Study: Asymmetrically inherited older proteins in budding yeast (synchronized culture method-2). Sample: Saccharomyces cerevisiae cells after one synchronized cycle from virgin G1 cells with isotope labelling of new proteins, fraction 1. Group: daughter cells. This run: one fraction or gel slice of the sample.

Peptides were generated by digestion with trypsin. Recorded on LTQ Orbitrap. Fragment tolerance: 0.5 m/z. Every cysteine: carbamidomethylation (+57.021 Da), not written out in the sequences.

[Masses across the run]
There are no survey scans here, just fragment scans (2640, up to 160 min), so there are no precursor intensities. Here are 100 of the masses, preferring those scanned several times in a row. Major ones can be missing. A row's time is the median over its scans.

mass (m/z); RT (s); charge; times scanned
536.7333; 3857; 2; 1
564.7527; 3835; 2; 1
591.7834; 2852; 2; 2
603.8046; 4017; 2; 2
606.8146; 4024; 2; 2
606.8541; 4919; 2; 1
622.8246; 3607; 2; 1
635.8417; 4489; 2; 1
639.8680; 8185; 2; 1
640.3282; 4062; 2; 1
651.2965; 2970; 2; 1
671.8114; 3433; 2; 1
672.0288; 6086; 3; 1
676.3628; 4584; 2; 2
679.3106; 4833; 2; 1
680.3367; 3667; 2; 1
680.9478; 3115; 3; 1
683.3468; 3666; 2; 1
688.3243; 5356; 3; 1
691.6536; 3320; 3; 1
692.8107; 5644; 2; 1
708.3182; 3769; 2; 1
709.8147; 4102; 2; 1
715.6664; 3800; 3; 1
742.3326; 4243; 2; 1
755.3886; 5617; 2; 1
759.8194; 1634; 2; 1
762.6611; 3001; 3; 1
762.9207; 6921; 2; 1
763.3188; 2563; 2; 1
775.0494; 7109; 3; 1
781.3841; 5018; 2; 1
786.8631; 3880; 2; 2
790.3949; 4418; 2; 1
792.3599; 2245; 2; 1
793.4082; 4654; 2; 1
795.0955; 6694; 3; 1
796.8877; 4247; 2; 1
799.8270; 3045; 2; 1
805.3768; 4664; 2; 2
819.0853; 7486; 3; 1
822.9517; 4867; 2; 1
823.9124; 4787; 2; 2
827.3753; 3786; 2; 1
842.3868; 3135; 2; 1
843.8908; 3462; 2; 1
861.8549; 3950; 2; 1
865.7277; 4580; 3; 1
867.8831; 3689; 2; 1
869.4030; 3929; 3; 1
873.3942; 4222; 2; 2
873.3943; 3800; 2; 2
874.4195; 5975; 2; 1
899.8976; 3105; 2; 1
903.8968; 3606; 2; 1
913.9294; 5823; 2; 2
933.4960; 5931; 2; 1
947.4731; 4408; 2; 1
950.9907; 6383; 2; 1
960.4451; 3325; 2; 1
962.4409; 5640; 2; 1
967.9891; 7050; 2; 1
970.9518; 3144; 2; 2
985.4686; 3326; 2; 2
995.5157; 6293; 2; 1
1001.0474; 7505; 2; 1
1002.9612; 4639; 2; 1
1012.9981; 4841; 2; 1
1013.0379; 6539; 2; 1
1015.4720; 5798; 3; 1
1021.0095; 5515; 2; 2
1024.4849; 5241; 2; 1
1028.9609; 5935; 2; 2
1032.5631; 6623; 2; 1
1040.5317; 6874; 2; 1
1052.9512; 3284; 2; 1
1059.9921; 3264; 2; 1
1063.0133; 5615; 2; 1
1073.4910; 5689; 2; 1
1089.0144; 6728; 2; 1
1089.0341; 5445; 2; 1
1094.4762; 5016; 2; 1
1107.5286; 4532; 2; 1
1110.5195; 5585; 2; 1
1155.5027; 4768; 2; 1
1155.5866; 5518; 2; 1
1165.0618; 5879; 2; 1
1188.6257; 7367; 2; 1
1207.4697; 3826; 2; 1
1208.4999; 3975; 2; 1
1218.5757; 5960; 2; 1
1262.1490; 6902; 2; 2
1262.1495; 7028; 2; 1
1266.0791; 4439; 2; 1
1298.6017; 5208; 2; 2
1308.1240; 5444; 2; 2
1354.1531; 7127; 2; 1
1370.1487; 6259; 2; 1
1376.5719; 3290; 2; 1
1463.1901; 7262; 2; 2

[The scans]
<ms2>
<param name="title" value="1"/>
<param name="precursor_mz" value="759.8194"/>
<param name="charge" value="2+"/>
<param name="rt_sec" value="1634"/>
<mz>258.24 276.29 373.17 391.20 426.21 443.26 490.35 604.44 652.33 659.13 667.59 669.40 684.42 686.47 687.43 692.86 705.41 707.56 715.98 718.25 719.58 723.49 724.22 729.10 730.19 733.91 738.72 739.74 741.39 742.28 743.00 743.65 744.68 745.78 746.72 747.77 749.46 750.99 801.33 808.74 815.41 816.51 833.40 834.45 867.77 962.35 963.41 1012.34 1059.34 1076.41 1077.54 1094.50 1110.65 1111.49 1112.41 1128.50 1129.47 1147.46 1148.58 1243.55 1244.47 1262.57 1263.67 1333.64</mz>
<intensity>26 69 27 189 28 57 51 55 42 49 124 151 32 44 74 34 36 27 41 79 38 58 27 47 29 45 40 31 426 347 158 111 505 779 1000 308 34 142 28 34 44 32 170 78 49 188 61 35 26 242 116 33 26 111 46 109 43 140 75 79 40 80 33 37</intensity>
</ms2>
Call: ANADANEDNNVDEK (99%)
Ions assigned: 1076.41 = y9+, 391.20 = y3+, 962.35 = y8+, 833.40 = y7+, 669.40 = b7-NH3+, 750.99 = precursor-H2O++, 1147.46 = y10+, 667.59 = y12++, 1077.54 = y9+ isotope, 1111.49 = b11-NH3+, 1128.50 = b11+, 1262.57 = y11+, 1243.55 = b12+, 718.25 = y6+, 834.45 = y7+ isotope, 1148.58 = y10+ isotope, 276.29 = y2+, 963.41 = y8+ isotope, 443.26 = b5+, 604.44 = y5+, 490.35 = y4+, 1112.41 = b11-NH3+ isotope, 815.41 = y7-H2O+, 1333.64 = y12+, 1012.34 = b10-NH3+, 1263.67 = y11+ isotope, 801.33 = b8+, 426.21 = b5-NH3+, 373.17 = y3-H2O+, 1059.34 = y9-NH3+, 258.24 = y2-H2O+

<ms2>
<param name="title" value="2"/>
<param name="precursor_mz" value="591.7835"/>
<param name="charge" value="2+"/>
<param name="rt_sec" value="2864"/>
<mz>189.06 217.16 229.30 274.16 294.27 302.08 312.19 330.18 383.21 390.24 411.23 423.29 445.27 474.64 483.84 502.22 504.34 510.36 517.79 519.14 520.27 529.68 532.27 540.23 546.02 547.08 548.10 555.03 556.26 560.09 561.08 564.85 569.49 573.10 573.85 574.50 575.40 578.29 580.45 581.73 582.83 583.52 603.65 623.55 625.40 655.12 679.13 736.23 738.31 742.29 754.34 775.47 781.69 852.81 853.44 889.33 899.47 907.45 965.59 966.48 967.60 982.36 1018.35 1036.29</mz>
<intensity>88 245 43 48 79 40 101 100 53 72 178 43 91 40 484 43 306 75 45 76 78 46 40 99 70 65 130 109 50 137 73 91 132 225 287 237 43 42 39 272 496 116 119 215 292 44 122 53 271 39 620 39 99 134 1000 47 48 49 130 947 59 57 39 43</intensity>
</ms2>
Call: SEIDDLNNEK[Label:13C(6)] (99%)
Ions assigned: 853.44 = y7+, 966.48 = y8+, 582.83 = precursor-H2O++, 483.84 = y8++, 738.31 = y6+, 217.16 = b2+, 623.55 = y5+, 560.09 = b5+, 312.19 = b3-H2O+ or y5++, 330.18 = b3+, 445.27 = b4+, 189.06 = a2+, 510.36 = y4+, 967.60 = y8+ isotope, 302.08 = a3+, 532.27 = a5+

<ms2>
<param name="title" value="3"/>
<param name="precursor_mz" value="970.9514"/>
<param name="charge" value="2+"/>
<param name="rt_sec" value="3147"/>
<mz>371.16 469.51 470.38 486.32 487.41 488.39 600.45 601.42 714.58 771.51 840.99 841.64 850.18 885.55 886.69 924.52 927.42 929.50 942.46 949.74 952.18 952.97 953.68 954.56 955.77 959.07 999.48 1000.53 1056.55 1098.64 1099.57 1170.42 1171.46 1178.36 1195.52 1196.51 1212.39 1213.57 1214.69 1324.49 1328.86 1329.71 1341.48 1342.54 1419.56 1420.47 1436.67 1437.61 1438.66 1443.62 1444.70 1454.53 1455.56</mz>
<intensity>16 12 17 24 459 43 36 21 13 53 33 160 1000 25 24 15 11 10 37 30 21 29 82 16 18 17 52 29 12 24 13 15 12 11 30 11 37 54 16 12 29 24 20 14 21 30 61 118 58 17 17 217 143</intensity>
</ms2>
Call: IEPSADDDVNNGNIPSQR (99%)
Ions assigned: 850.18 = y16++, 487.41 = y4+, 1454.53 = b14+, 1455.56 = b14+ isotope, 1437.61 = b14-NH3+, 1436.67 = b14-H2O+, 1438.66 = b14-NH3+ isotope, 1213.57 = y11+, 771.51 = y7+, 999.48 = y9+, 488.39 = y4+ isotope, 942.46 = b9+, 600.45 = y5+, 840.99 = y16-H2O++, 1195.52 = y11-H2O+, 1328.86 = y12+, 1000.53 = y9+ isotope, 885.55 = y8+, 1329.71 = y12+ isotope, 1098.64 = y10+, 1341.48 = b13+, 1214.69 = y11+ isotope, 1342.54 = b13+ isotope, 1099.57 = y10+ isotope, 1056.55 = b10+, 1196.51 = y11-H2O+ isotope

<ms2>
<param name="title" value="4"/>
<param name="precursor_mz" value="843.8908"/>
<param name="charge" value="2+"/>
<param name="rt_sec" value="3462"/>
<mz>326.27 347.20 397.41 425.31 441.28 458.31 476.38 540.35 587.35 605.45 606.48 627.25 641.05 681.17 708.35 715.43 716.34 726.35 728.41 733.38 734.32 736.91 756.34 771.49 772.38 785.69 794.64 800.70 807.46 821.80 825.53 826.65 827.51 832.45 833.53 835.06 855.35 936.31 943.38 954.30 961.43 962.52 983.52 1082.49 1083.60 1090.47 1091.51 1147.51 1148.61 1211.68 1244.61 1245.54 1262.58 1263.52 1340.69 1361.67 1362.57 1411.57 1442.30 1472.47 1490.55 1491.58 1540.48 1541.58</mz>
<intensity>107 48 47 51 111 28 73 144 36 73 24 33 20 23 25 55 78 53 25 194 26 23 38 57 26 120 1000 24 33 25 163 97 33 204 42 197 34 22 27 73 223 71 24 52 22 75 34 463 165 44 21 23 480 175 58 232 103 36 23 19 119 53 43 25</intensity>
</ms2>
Call: VPEVDGEEVQEEAEK (99%)
Ions assigned: 794.64 = y14++, 1262.58 = y11+, 1147.51 = y10+, 1361.67 = y12+, 961.43 = y8+, 832.45 = y7+, 835.06 = precursor-H2O++, 733.38 = y6+, 1263.52 = y11+ isotope, 1148.61 = y10+ isotope, 540.35 = b5+, 785.69 = y14-H2O++, 1490.55 = y13+, 326.27 = b3+, 1362.57 = y12+ isotope, 716.34 = y6-NH3+, 1090.47 = y9+, 605.45 = y5+, 954.30 = b9+, 476.38 = y4+, 962.52 = y8+ isotope, 1340.69 = b12+, 715.43 = y6-H2O+, 726.35 = b7+, 1491.58 = y13+ isotope, 1082.49 = b10+, 425.31 = b4+, 347.20 = y3+, 397.41 = a4+, 1211.68 = b11+, 833.53 = y7+ isotope, 1411.57 = b13+, 587.35 = y5-H2O+, 1091.51 = y9+ isotope, 855.35 = b8+, 458.31 = y4-H2O+, 943.38 = y8-H2O+, 734.32 = y6+ isotope, 708.35 = b7-H2O+, 606.48 = y5+ isotope, 1245.54 = y11-NH3+, 1083.60 = b10+ isotope, 1244.61 = y11-H2O+

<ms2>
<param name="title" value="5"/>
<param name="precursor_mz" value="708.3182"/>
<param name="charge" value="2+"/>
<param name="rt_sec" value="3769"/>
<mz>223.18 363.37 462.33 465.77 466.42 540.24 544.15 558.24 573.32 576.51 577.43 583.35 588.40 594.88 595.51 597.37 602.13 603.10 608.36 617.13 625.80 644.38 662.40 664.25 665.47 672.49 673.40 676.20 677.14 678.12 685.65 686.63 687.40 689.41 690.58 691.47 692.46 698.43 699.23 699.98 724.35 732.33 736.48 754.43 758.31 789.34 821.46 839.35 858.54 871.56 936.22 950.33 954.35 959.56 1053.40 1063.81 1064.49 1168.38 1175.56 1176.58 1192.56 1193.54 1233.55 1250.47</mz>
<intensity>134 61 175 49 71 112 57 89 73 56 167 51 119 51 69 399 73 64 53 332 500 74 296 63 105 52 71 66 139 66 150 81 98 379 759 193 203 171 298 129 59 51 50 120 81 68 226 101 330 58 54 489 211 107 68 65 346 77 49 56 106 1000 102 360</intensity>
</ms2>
Call: K[Label:13C(6)]LDVDDEENEGF (99%)
Ions assigned: 1193.54 = b10+, 625.80 = b11++, 950.33 = b8+, 597.37 = b10++, 1250.47 = b11+, 1064.49 = b9+, 699.23 = precursor-H2O++, 821.46 = b7+, 954.35 = y8+, 692.46 = b6+, 462.33 = b4+, 577.43 = b5+, 223.18 = y2+, 1233.55 = b11-NH3+, 839.35 = y7+, 1168.38 = y10+, 1053.40 = y9+, 363.37 = b3+, 724.35 = y6+, 1176.58 = b10-NH3+, 1175.56 = b10-H2O+

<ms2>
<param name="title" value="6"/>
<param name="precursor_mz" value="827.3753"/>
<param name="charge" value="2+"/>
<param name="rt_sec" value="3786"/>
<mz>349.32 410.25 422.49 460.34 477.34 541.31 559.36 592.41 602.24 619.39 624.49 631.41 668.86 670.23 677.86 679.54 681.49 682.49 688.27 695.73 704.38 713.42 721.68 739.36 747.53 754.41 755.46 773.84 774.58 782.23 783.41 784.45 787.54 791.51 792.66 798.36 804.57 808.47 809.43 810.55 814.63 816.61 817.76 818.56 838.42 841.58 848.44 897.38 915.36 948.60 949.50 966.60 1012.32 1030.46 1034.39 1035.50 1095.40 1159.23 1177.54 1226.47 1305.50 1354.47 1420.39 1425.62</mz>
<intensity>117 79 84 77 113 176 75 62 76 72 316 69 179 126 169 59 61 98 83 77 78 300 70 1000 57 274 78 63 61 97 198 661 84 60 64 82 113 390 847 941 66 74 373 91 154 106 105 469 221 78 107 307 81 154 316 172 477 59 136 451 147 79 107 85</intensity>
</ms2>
Call: EVAQMEQVDFQDSK (99%)
Ions assigned: 739.36 = y6+, 1095.40 = y9+, 897.38 = b8-H2O+, 1226.47 = y10+, 624.49 = y5+, 966.60 = y8+, 713.42 = y12++, 915.36 = b8+, 668.86 = y11-H2O++, 541.31 = b5-H2O+, 677.86 = y11++, 1030.46 = b9+, 838.42 = y7+, 1305.50 = b11+, 1177.54 = b10+, 670.23 = b6-H2O+, 349.32 = y3+, 477.34 = y4+, 1420.39 = b12+, 949.50 = y8-NH3+, 1425.62 = y12+, 688.27 = b6+, 798.36 = b7-H2O+, 1012.32 = b9-H2O+, 410.25 = b4-H2O+, 1354.47 = y11+, 948.60 = y8-H2O+, 704.38 = y12-H2O++, 460.34 = y4-NH3+, 559.36 = b5+, 816.61 = b7+

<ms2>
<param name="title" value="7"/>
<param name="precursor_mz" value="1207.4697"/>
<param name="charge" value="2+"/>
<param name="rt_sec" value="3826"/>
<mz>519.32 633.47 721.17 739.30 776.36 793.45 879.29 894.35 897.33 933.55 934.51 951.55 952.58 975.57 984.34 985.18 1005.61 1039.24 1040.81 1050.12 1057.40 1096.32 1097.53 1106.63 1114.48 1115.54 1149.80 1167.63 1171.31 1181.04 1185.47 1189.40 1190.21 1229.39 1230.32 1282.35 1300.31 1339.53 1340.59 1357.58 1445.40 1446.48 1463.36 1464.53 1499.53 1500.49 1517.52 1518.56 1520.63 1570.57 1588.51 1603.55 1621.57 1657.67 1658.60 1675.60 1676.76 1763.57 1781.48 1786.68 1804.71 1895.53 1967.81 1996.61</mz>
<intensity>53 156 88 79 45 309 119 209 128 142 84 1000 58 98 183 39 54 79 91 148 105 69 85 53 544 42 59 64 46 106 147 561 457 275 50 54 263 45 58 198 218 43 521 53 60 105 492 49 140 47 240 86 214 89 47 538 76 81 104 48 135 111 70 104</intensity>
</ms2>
Call: DSIMYESACQDYGTCNTDQR (99%)
Ions assigned: 951.55 = y8+, 1114.48 = y9+, 1675.60 = y14+, 1463.36 = b12+, 1517.52 = y12+, 793.45 = y6+, 1229.39 = y10+, 1300.31 = b11+, 1588.51 = y13+, 1445.40 = b12-H2O+, 1621.57 = b14+, 894.35 = y7+, 1357.58 = y11+, 984.34 = y16++, 633.47 = y5+, 1050.12 = y17++, 1185.47 = b10+, 1520.63 = b13+, 1804.71 = y15+, 897.33 = b8+, 879.29 = b8-H2O+, 1895.53 = b16+, 1500.49 = y12-NH3+, 1057.40 = b9+, 1996.61 = b17+, 1781.48 = b15+, 975.57 = y16-H2O++, 1657.67 = y14-H2O+, 721.17 = b6-H2O+, 1603.55 = b14-H2O+, 1097.53 = y18-H2O++ or y9-NH3+, 1763.57 = b15-H2O+, 739.30 = b6+, 1039.24 = b9-H2O+, 1676.76 = y14+ isotope, 1967.81 = y16+, 1096.32 = y9-H2O+, 1499.53 = y12-H2O+, 1149.80 = y19++, 1340.59 = y11-NH3+, 952.58 = y8+ isotope, 1282.35 = b11-H2O+, 1464.53 = b12+ isotope, 519.32 = y4+, 1106.63 = y18++, 1230.32 = y10+ isotope, 1518.56 = y12+ isotope, 1786.68 = y15-H2O+, 1570.57 = y13-H2O+, 1339.53 = y11-H2O+, 776.36 = y6-NH3+, 1115.54 = y9+ isotope

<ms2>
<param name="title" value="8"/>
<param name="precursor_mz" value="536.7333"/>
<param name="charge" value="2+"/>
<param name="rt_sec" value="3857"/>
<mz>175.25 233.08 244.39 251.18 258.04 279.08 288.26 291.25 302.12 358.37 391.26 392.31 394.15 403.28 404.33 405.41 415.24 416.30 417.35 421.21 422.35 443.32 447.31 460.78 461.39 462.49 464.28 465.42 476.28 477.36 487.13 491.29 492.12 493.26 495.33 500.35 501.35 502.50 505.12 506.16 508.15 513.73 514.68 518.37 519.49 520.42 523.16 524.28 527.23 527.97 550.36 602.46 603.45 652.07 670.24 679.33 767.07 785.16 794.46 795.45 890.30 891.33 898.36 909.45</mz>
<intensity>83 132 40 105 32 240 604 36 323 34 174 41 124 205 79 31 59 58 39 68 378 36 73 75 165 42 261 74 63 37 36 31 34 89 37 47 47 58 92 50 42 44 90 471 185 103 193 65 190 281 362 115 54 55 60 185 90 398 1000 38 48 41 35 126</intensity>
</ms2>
Call: YDDEFDIR (99%)
Ions assigned: 794.46 = y6+, 288.26 = y2+, 785.16 = b6+, 550.36 = y4+, 527.97 = precursor-H2O++, 279.08 = b2+, 403.28 = y3+, 523.16 = b4+, 679.33 = y5+, 909.45 = y7+, 394.15 = b3+, 251.18 = a2+, 505.12 = b4-H2O+, 175.25 = y1+, 404.33 = y3+ isotope, 524.28 = b4+ isotope, 670.24 = b5+, 795.45 = y6+ isotope, 898.36 = b7+

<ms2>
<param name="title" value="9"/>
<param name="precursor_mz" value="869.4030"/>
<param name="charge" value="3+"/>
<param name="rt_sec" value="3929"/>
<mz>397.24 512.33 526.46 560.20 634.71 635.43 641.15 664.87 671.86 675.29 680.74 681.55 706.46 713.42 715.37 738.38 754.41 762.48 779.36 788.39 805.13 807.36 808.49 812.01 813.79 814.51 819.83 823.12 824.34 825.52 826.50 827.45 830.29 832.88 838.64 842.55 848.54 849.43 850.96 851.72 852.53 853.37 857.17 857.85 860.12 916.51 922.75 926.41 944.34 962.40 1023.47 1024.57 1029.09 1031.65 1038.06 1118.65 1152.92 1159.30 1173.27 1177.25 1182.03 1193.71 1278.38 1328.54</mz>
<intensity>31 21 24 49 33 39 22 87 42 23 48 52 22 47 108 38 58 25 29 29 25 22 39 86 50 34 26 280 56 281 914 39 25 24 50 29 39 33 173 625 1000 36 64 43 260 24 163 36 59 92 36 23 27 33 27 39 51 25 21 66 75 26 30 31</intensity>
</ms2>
Call: DSVTETESISQTPISNEQTEGEPK (90%)
Ions assigned: 823.12 = y15++, 922.75 = y17++, 715.37 = y13++, 962.40 = b9+, 664.87 = y12++, 1118.65 = y10+, 1328.54 = y12+, 1038.06 = y19++, 762.48 = b7+

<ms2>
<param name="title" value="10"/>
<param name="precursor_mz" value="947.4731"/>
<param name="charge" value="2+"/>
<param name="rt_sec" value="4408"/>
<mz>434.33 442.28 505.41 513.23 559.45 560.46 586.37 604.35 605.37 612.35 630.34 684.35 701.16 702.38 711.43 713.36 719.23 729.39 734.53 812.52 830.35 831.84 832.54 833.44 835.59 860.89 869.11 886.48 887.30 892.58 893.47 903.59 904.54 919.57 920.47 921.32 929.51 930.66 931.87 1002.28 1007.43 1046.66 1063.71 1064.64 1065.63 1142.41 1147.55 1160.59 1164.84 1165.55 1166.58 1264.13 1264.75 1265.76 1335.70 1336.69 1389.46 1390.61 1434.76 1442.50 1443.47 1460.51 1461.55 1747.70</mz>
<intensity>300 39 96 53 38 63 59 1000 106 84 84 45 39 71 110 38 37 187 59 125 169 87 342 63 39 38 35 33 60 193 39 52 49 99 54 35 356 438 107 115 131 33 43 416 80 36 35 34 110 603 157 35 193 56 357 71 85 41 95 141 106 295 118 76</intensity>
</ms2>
Call: GMGDVVAVTGDGTNDAPALK[Label:13C(6)] (99%)
Ions assigned: 1165.55 = y12+, 1064.64 = y11+, 1335.70 = y14+, 434.33 = y4+, 1460.51 = b16+, 1264.75 = y13+, 892.58 = y9+, 729.39 = b8+, 830.35 = b9+, 1166.58 = y12+ isotope, 1442.50 = b16-H2O+, 1007.43 = y10+, 812.52 = b9-H2O+, 1461.55 = b16+ isotope, 1002.28 = b11+, 711.43 = b8-H2O+, 1443.47 = b16-H2O+ isotope, 505.41 = y5+, 1434.76 = y15+, 1389.46 = b15+, 630.34 = b7+, 612.35 = b7-H2O+, 1065.63 = y11+ isotope, 1336.69 = y14+ isotope, 887.30 = b10+, 734.53 = y7+, 1265.76 = y13+ isotope, 1390.61 = b15+ isotope, 835.59 = y8+, 442.28 = b5-H2O+, 893.47 = y9+ isotope, 559.45 = b6+, 1142.41 = b13-H2O+, 1147.55 = y12-H2O+, 1160.59 = b13+, 1046.66 = y11-H2O+

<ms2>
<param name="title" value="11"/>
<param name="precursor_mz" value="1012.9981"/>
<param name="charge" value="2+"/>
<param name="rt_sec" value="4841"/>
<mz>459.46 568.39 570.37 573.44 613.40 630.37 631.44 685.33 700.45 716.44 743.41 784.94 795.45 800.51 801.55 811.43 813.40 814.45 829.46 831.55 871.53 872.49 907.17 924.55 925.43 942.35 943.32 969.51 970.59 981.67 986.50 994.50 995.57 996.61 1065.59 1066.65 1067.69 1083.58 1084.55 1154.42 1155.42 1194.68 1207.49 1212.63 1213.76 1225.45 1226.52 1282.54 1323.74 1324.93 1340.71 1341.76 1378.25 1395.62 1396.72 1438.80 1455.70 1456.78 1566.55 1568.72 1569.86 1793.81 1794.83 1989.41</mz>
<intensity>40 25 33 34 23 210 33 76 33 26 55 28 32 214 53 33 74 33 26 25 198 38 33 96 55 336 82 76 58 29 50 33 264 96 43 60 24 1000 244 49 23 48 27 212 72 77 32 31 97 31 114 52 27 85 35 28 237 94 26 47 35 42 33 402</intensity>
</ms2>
Call: LEDVLDQEPDAGLGNGGLGR (99%)
Ions assigned: 1083.58 = y12+, 942.35 = b8+, 1084.55 = y12+ isotope, 1455.70 = y15+, 800.51 = y9+, 1212.63 = y13+, 630.37 = y7+, 871.53 = y10+, 1340.71 = y14+, 1323.74 = y14-NH3+, 924.55 = b8-H2O+, 1456.78 = y15+ isotope, 1395.62 = b13+, 943.32 = b8+ isotope, 1225.45 = b11+, 685.33 = b6+, 969.51 = y11-NH3+, 813.40 = b7+, 1213.76 = y13+ isotope, 970.59 = y11-NH3+ isotope, 743.41 = y8+, 801.55 = y9+ isotope, 1341.76 = y14+ isotope, 986.50 = y11+, 1154.42 = b10+, 1194.68 = y13-H2O+, 1568.72 = y16+, 1065.59 = y12-H2O+, 1793.81 = b18+, 872.49 = y10+ isotope, 1396.72 = b13+ isotope, 1569.86 = y16+ isotope, 573.44 = y6+, 814.45 = b7+ isotope, 570.37 = b5+, 1794.83 = b18+ isotope, 631.44 = y7+ isotope, 1226.52 = b11+ isotope, 795.45 = b7-H2O+, 1324.93 = y14-NH3+ isotope, 1282.54 = b12+, 784.94 = y16++, 1207.49 = b11-H2O+, 1155.42 = b10+ isotope, 613.40 = y7-NH3+

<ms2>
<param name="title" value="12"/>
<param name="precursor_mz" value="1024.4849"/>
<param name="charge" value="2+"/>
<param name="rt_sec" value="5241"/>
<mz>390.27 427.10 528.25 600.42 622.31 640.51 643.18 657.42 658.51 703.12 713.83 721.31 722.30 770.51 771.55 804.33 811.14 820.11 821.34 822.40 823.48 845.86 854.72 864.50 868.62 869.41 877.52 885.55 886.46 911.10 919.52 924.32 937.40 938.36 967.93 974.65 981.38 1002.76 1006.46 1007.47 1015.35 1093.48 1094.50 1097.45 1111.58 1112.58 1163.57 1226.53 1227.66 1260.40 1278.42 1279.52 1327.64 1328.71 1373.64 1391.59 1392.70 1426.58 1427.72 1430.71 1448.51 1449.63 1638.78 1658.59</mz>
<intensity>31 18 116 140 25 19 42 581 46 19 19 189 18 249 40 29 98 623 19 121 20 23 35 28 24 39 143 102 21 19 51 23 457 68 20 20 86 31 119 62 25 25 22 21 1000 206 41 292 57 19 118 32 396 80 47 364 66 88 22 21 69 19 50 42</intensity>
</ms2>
Call: FFDPDVTDPEDIGPINTR (99%)
Ions assigned: 1111.58 = y10+, 820.11 = y15++, 657.42 = y6+, 937.40 = b8+, 1327.64 = y12+, 1391.59 = b12+, 1226.53 = y11+, 770.51 = y7+, 1112.58 = y10+ isotope, 721.31 = b6+, 877.52 = y16++, 600.42 = y5+, 822.40 = b7+, 1006.46 = a9+, 1278.42 = b11+, 885.55 = y8+, 811.14 = y15-H2O++, 1426.58 = y13+, 1328.71 = y12+ isotope, 1448.51 = b13+, 938.36 = b8+ isotope, 1392.70 = b12+ isotope, 1227.66 = y11+ isotope, 919.52 = b8-H2O+, 1638.78 = y15+, 1373.64 = b12-H2O+, 658.51 = y6+ isotope, 1658.59 = b15+, 1163.57 = b10+, 1279.52 = b11+ isotope, 390.27 = y3+, 804.33 = b7-H2O+, 622.31 = b5+, 1093.48 = y10-H2O+, 1427.72 = y13+ isotope, 1430.71 = b13-H2O+, 886.46 = y8+ isotope, 823.48 = b7+ isotope, 1449.63 = b13+ isotope, 722.30 = b6+ isotope

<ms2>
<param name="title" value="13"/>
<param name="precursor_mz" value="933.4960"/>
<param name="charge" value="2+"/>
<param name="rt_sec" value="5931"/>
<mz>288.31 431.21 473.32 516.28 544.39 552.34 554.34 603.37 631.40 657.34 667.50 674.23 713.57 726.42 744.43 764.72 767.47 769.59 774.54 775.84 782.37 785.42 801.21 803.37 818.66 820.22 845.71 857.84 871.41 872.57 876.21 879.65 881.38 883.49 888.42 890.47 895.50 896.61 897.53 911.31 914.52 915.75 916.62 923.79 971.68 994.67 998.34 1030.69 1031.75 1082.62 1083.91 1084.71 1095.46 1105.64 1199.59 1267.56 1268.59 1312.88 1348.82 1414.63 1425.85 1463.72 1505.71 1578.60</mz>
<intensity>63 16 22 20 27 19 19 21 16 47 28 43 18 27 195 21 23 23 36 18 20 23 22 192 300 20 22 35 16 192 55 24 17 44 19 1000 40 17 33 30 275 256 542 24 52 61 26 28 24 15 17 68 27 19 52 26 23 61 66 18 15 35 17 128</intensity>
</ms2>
Call: DDPLILDLVKPEDDIR (99%)
Ions assigned: 818.66 = y14++, 744.43 = y6+, 872.57 = y7+, 1578.60 = b14+, 1084.71 = y9+, 1348.82 = b12+, 288.31 = y2+, 994.67 = b9+, 1312.88 = y11+, 876.21 = y15++, 971.68 = y8+, 1199.59 = y10+, 895.50 = b8+, 1463.72 = b13+, 667.50 = b6+, 726.42 = y6-H2O+, 782.37 = b7+, 896.61 = b8+ isotope

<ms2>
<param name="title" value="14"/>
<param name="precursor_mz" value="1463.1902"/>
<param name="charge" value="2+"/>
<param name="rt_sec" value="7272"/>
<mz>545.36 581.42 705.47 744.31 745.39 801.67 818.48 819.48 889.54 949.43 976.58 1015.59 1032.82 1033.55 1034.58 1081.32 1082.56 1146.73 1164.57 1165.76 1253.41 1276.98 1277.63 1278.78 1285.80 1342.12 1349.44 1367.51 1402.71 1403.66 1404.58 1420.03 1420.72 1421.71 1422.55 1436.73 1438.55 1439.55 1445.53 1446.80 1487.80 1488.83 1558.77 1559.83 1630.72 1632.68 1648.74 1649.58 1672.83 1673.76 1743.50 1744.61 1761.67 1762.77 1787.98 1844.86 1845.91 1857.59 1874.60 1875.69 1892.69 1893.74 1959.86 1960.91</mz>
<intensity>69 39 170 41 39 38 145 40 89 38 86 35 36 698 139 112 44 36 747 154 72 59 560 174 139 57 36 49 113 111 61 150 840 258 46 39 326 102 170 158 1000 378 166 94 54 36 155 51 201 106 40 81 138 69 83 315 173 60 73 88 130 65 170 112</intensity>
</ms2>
Call: ELLNEYGFDGDNAPIIMGSALCALEGR (99%)
Ions assigned: 1487.80 = y14+, 1164.57 = y11+, 1033.55 = y10+, 1277.63 = y12+, 1488.83 = y14+ isotope, 1438.55 = b13+, 1844.86 = y18+, 1672.83 = y16+, 1278.78 = y12+ isotope, 1845.91 = y18+ isotope, 1959.86 = y19+, 705.47 = y6+, 1558.77 = y15+, 1648.74 = b15+, 1165.76 = y11+ isotope, 818.48 = y7+, 1285.80 = y24++, 1034.58 = y10+ isotope, 1761.67 = b16+, 1960.91 = y19+ isotope, 1673.76 = y16+ isotope, 1439.55 = b13+ isotope, 1559.83 = y15+ isotope, 889.54 = y8+, 976.58 = y9+, 1787.98 = y17+, 1253.41 = b11+, 545.36 = y5+, 1762.77 = b16+ isotope, 1342.12 = y25++, 1630.72 = b15-H2O+, 1649.58 = b15+ isotope, 1367.51 = b12+, 744.31 = b6-H2O+, 581.42 = b5-H2O+, 949.43 = b8-NH3+, 1349.44 = b12-H2O+, 1015.59 = y10-H2O+

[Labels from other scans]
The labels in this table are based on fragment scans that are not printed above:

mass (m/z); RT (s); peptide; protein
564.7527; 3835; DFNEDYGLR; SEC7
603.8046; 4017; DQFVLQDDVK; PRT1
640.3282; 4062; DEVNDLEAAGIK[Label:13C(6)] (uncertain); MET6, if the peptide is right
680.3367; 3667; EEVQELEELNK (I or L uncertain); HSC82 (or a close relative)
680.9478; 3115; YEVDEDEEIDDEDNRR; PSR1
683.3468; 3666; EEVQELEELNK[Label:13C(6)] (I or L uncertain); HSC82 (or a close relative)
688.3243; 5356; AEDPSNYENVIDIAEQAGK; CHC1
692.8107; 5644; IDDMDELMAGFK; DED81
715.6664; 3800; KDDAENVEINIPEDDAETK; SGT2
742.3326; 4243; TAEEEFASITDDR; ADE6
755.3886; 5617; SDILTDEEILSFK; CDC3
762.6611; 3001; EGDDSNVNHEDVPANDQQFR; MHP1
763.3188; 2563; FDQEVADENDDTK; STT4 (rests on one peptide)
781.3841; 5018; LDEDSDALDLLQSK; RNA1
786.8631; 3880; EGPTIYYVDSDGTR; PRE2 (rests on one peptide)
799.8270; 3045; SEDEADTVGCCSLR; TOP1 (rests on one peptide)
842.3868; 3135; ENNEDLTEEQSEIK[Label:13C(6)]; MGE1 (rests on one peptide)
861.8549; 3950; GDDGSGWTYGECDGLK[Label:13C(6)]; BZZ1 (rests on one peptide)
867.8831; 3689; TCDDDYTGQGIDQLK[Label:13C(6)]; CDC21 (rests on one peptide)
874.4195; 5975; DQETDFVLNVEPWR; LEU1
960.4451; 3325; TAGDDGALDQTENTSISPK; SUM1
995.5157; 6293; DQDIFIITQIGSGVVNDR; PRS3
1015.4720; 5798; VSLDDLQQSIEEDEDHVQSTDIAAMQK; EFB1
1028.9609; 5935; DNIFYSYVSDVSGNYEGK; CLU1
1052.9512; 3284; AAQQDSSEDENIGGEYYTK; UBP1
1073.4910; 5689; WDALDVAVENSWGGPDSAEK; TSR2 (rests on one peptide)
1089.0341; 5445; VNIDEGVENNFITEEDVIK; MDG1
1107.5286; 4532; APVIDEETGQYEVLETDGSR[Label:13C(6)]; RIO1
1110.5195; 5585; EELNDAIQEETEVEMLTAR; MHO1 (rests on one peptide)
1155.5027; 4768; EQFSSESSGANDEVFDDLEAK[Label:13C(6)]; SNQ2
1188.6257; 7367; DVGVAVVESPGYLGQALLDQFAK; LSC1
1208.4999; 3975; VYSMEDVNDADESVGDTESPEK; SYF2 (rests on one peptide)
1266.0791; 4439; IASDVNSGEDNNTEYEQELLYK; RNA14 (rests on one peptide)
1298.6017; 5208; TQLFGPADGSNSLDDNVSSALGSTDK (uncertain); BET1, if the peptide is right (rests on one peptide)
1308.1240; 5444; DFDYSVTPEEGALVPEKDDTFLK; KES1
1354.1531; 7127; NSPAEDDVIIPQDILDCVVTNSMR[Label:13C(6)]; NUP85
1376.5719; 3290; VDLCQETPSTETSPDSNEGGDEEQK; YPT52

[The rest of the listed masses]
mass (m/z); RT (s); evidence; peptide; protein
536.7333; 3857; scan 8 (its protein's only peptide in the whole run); YDDEFDIR; APL6 (rests on one peptide)
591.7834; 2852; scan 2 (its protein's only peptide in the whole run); SEIDDLNNEK[Label:13C(6)]; YGR130C (rests on one peptide)
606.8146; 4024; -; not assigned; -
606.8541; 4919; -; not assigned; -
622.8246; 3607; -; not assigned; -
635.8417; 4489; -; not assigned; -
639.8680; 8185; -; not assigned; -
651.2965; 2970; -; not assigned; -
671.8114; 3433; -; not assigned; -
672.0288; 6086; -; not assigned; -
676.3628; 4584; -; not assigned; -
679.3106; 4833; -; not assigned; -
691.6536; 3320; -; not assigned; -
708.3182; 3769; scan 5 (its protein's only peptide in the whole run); K[Label:13C(6)]LDVDDEENEGF; MRD1 (rests on one peptide)
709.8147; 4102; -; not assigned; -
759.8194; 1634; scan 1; ANADANEDNNVDEK; ASN2
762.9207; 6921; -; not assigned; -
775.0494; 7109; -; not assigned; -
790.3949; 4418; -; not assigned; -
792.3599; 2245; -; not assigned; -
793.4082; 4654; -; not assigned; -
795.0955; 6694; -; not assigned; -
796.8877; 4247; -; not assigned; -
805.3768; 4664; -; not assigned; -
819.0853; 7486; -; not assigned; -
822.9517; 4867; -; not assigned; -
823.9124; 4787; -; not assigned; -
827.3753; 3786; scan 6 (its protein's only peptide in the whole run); EVAQMEQVDFQDSK; RFC5 (rests on one peptide)
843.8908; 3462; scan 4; VPEVDGEEVQEEAEK; DEF1
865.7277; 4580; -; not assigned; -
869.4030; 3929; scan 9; DSVTETESISQTPISNEQTEGEPK; SRP68
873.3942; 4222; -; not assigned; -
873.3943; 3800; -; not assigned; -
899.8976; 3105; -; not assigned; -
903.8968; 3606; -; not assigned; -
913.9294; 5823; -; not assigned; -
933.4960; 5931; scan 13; DDPLILDLVKPEDDIR; UTP22
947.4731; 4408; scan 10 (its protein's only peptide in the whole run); GMGDVVAVTGDGTNDAPALK[Label:13C(6)]; PMC1 (rests on one peptide)
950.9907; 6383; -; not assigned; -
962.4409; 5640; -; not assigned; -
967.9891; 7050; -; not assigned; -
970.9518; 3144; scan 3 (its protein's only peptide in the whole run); IEPSADDDVNNGNIPSQR; SIR3 (rests on one peptide)
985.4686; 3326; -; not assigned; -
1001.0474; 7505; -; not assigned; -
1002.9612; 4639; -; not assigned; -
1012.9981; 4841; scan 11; LEDVLDQEPDAGLGNGGLGR; GPH1
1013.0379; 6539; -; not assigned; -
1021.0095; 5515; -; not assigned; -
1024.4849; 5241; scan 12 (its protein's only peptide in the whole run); FFDPDVTDPEDIGPINTR; UBP12 (rests on one peptide)
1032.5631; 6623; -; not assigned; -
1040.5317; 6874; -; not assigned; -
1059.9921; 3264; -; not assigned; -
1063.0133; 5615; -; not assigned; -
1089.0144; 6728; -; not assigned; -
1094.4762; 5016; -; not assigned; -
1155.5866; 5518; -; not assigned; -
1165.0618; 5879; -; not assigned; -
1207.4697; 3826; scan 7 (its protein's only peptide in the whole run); DSIMYESACQDYGTCNTDQR; DFG5 (rests on one peptide)
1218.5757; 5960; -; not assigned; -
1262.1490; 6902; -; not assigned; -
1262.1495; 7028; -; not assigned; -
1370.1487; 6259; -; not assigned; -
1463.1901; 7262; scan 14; ELLNEYGFDGDNAPIIMGSALCALEGR; TUF1

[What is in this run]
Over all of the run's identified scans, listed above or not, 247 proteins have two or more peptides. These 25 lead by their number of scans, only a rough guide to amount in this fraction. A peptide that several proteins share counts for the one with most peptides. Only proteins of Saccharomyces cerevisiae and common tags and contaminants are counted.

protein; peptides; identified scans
Pyruvate kinase 1 (CDC19, P00549); 3; 54
Enolase 2 (ENO2, P00925) (or a close relative); 3; 44
Phosphoglycerate kinase (PGK1, P00560); 6; 20
Small ribosomal subunit protein uS4B (RPS9B, P05755); 2; 16
Elongation factor 2 (EFT1, P32324); 2; 12
Fatty acid synthase subunit alpha (FAS2, P19097); 6; 10
Eukaryotic initiation factor 4F subunit p150 (TIF4631, P39935); 6; 10
ATP-dependent molecular chaperone HSC82 (HSC82, P15108); 5; 10
Stress protein DDR48 (DDR48, P18899); 5; 7
Transcription elongation factor SPT5 (SPT5, P27692); 5; 7
Asparagine--tRNA ligase, cytoplasmic (DED81, P38707); 4; 7
Ribosome-associated molecular chaperone SSB2 (SSB2, P40150) (or a close relative); 3; 7
Eukaryotic translation initiation factor 5A-1 (HYP2, P23301); 2; 7
Peroxiredoxin TSA1 (TSA1, P34760); 2; 7
Chitin biosynthesis protein CHS5 (CHS5, Q12114); 4; 6
Cell division control protein 48 (CDC48, P25694); 4; 6
Ribosome-interacting GTPase 2 (RBG2, P53295); 3; 6
Small ribosomal subunit protein uS11A (RPS14A, P06367) (or a close relative); 2; 6
Small ribosomal subunit protein RACK1 (ASC1, P38011); 2; 6
Glycogen phosphorylase (GPH1, P06738); 5; 5
Clathrin heavy chain (CHC1, P22137); 5; 5
Zuotin (ZUO1, P32527); 4; 5
Tricalbin-3 (TCB3, Q03640); 4; 5
Multisite-specific tRNA:(cytosine-C(5))-methyltransferase (NCL1, P38205); 4; 5
Vacuolar transporter chaperone 3 complex subunit 3 (VTC3, Q02725); 4; 5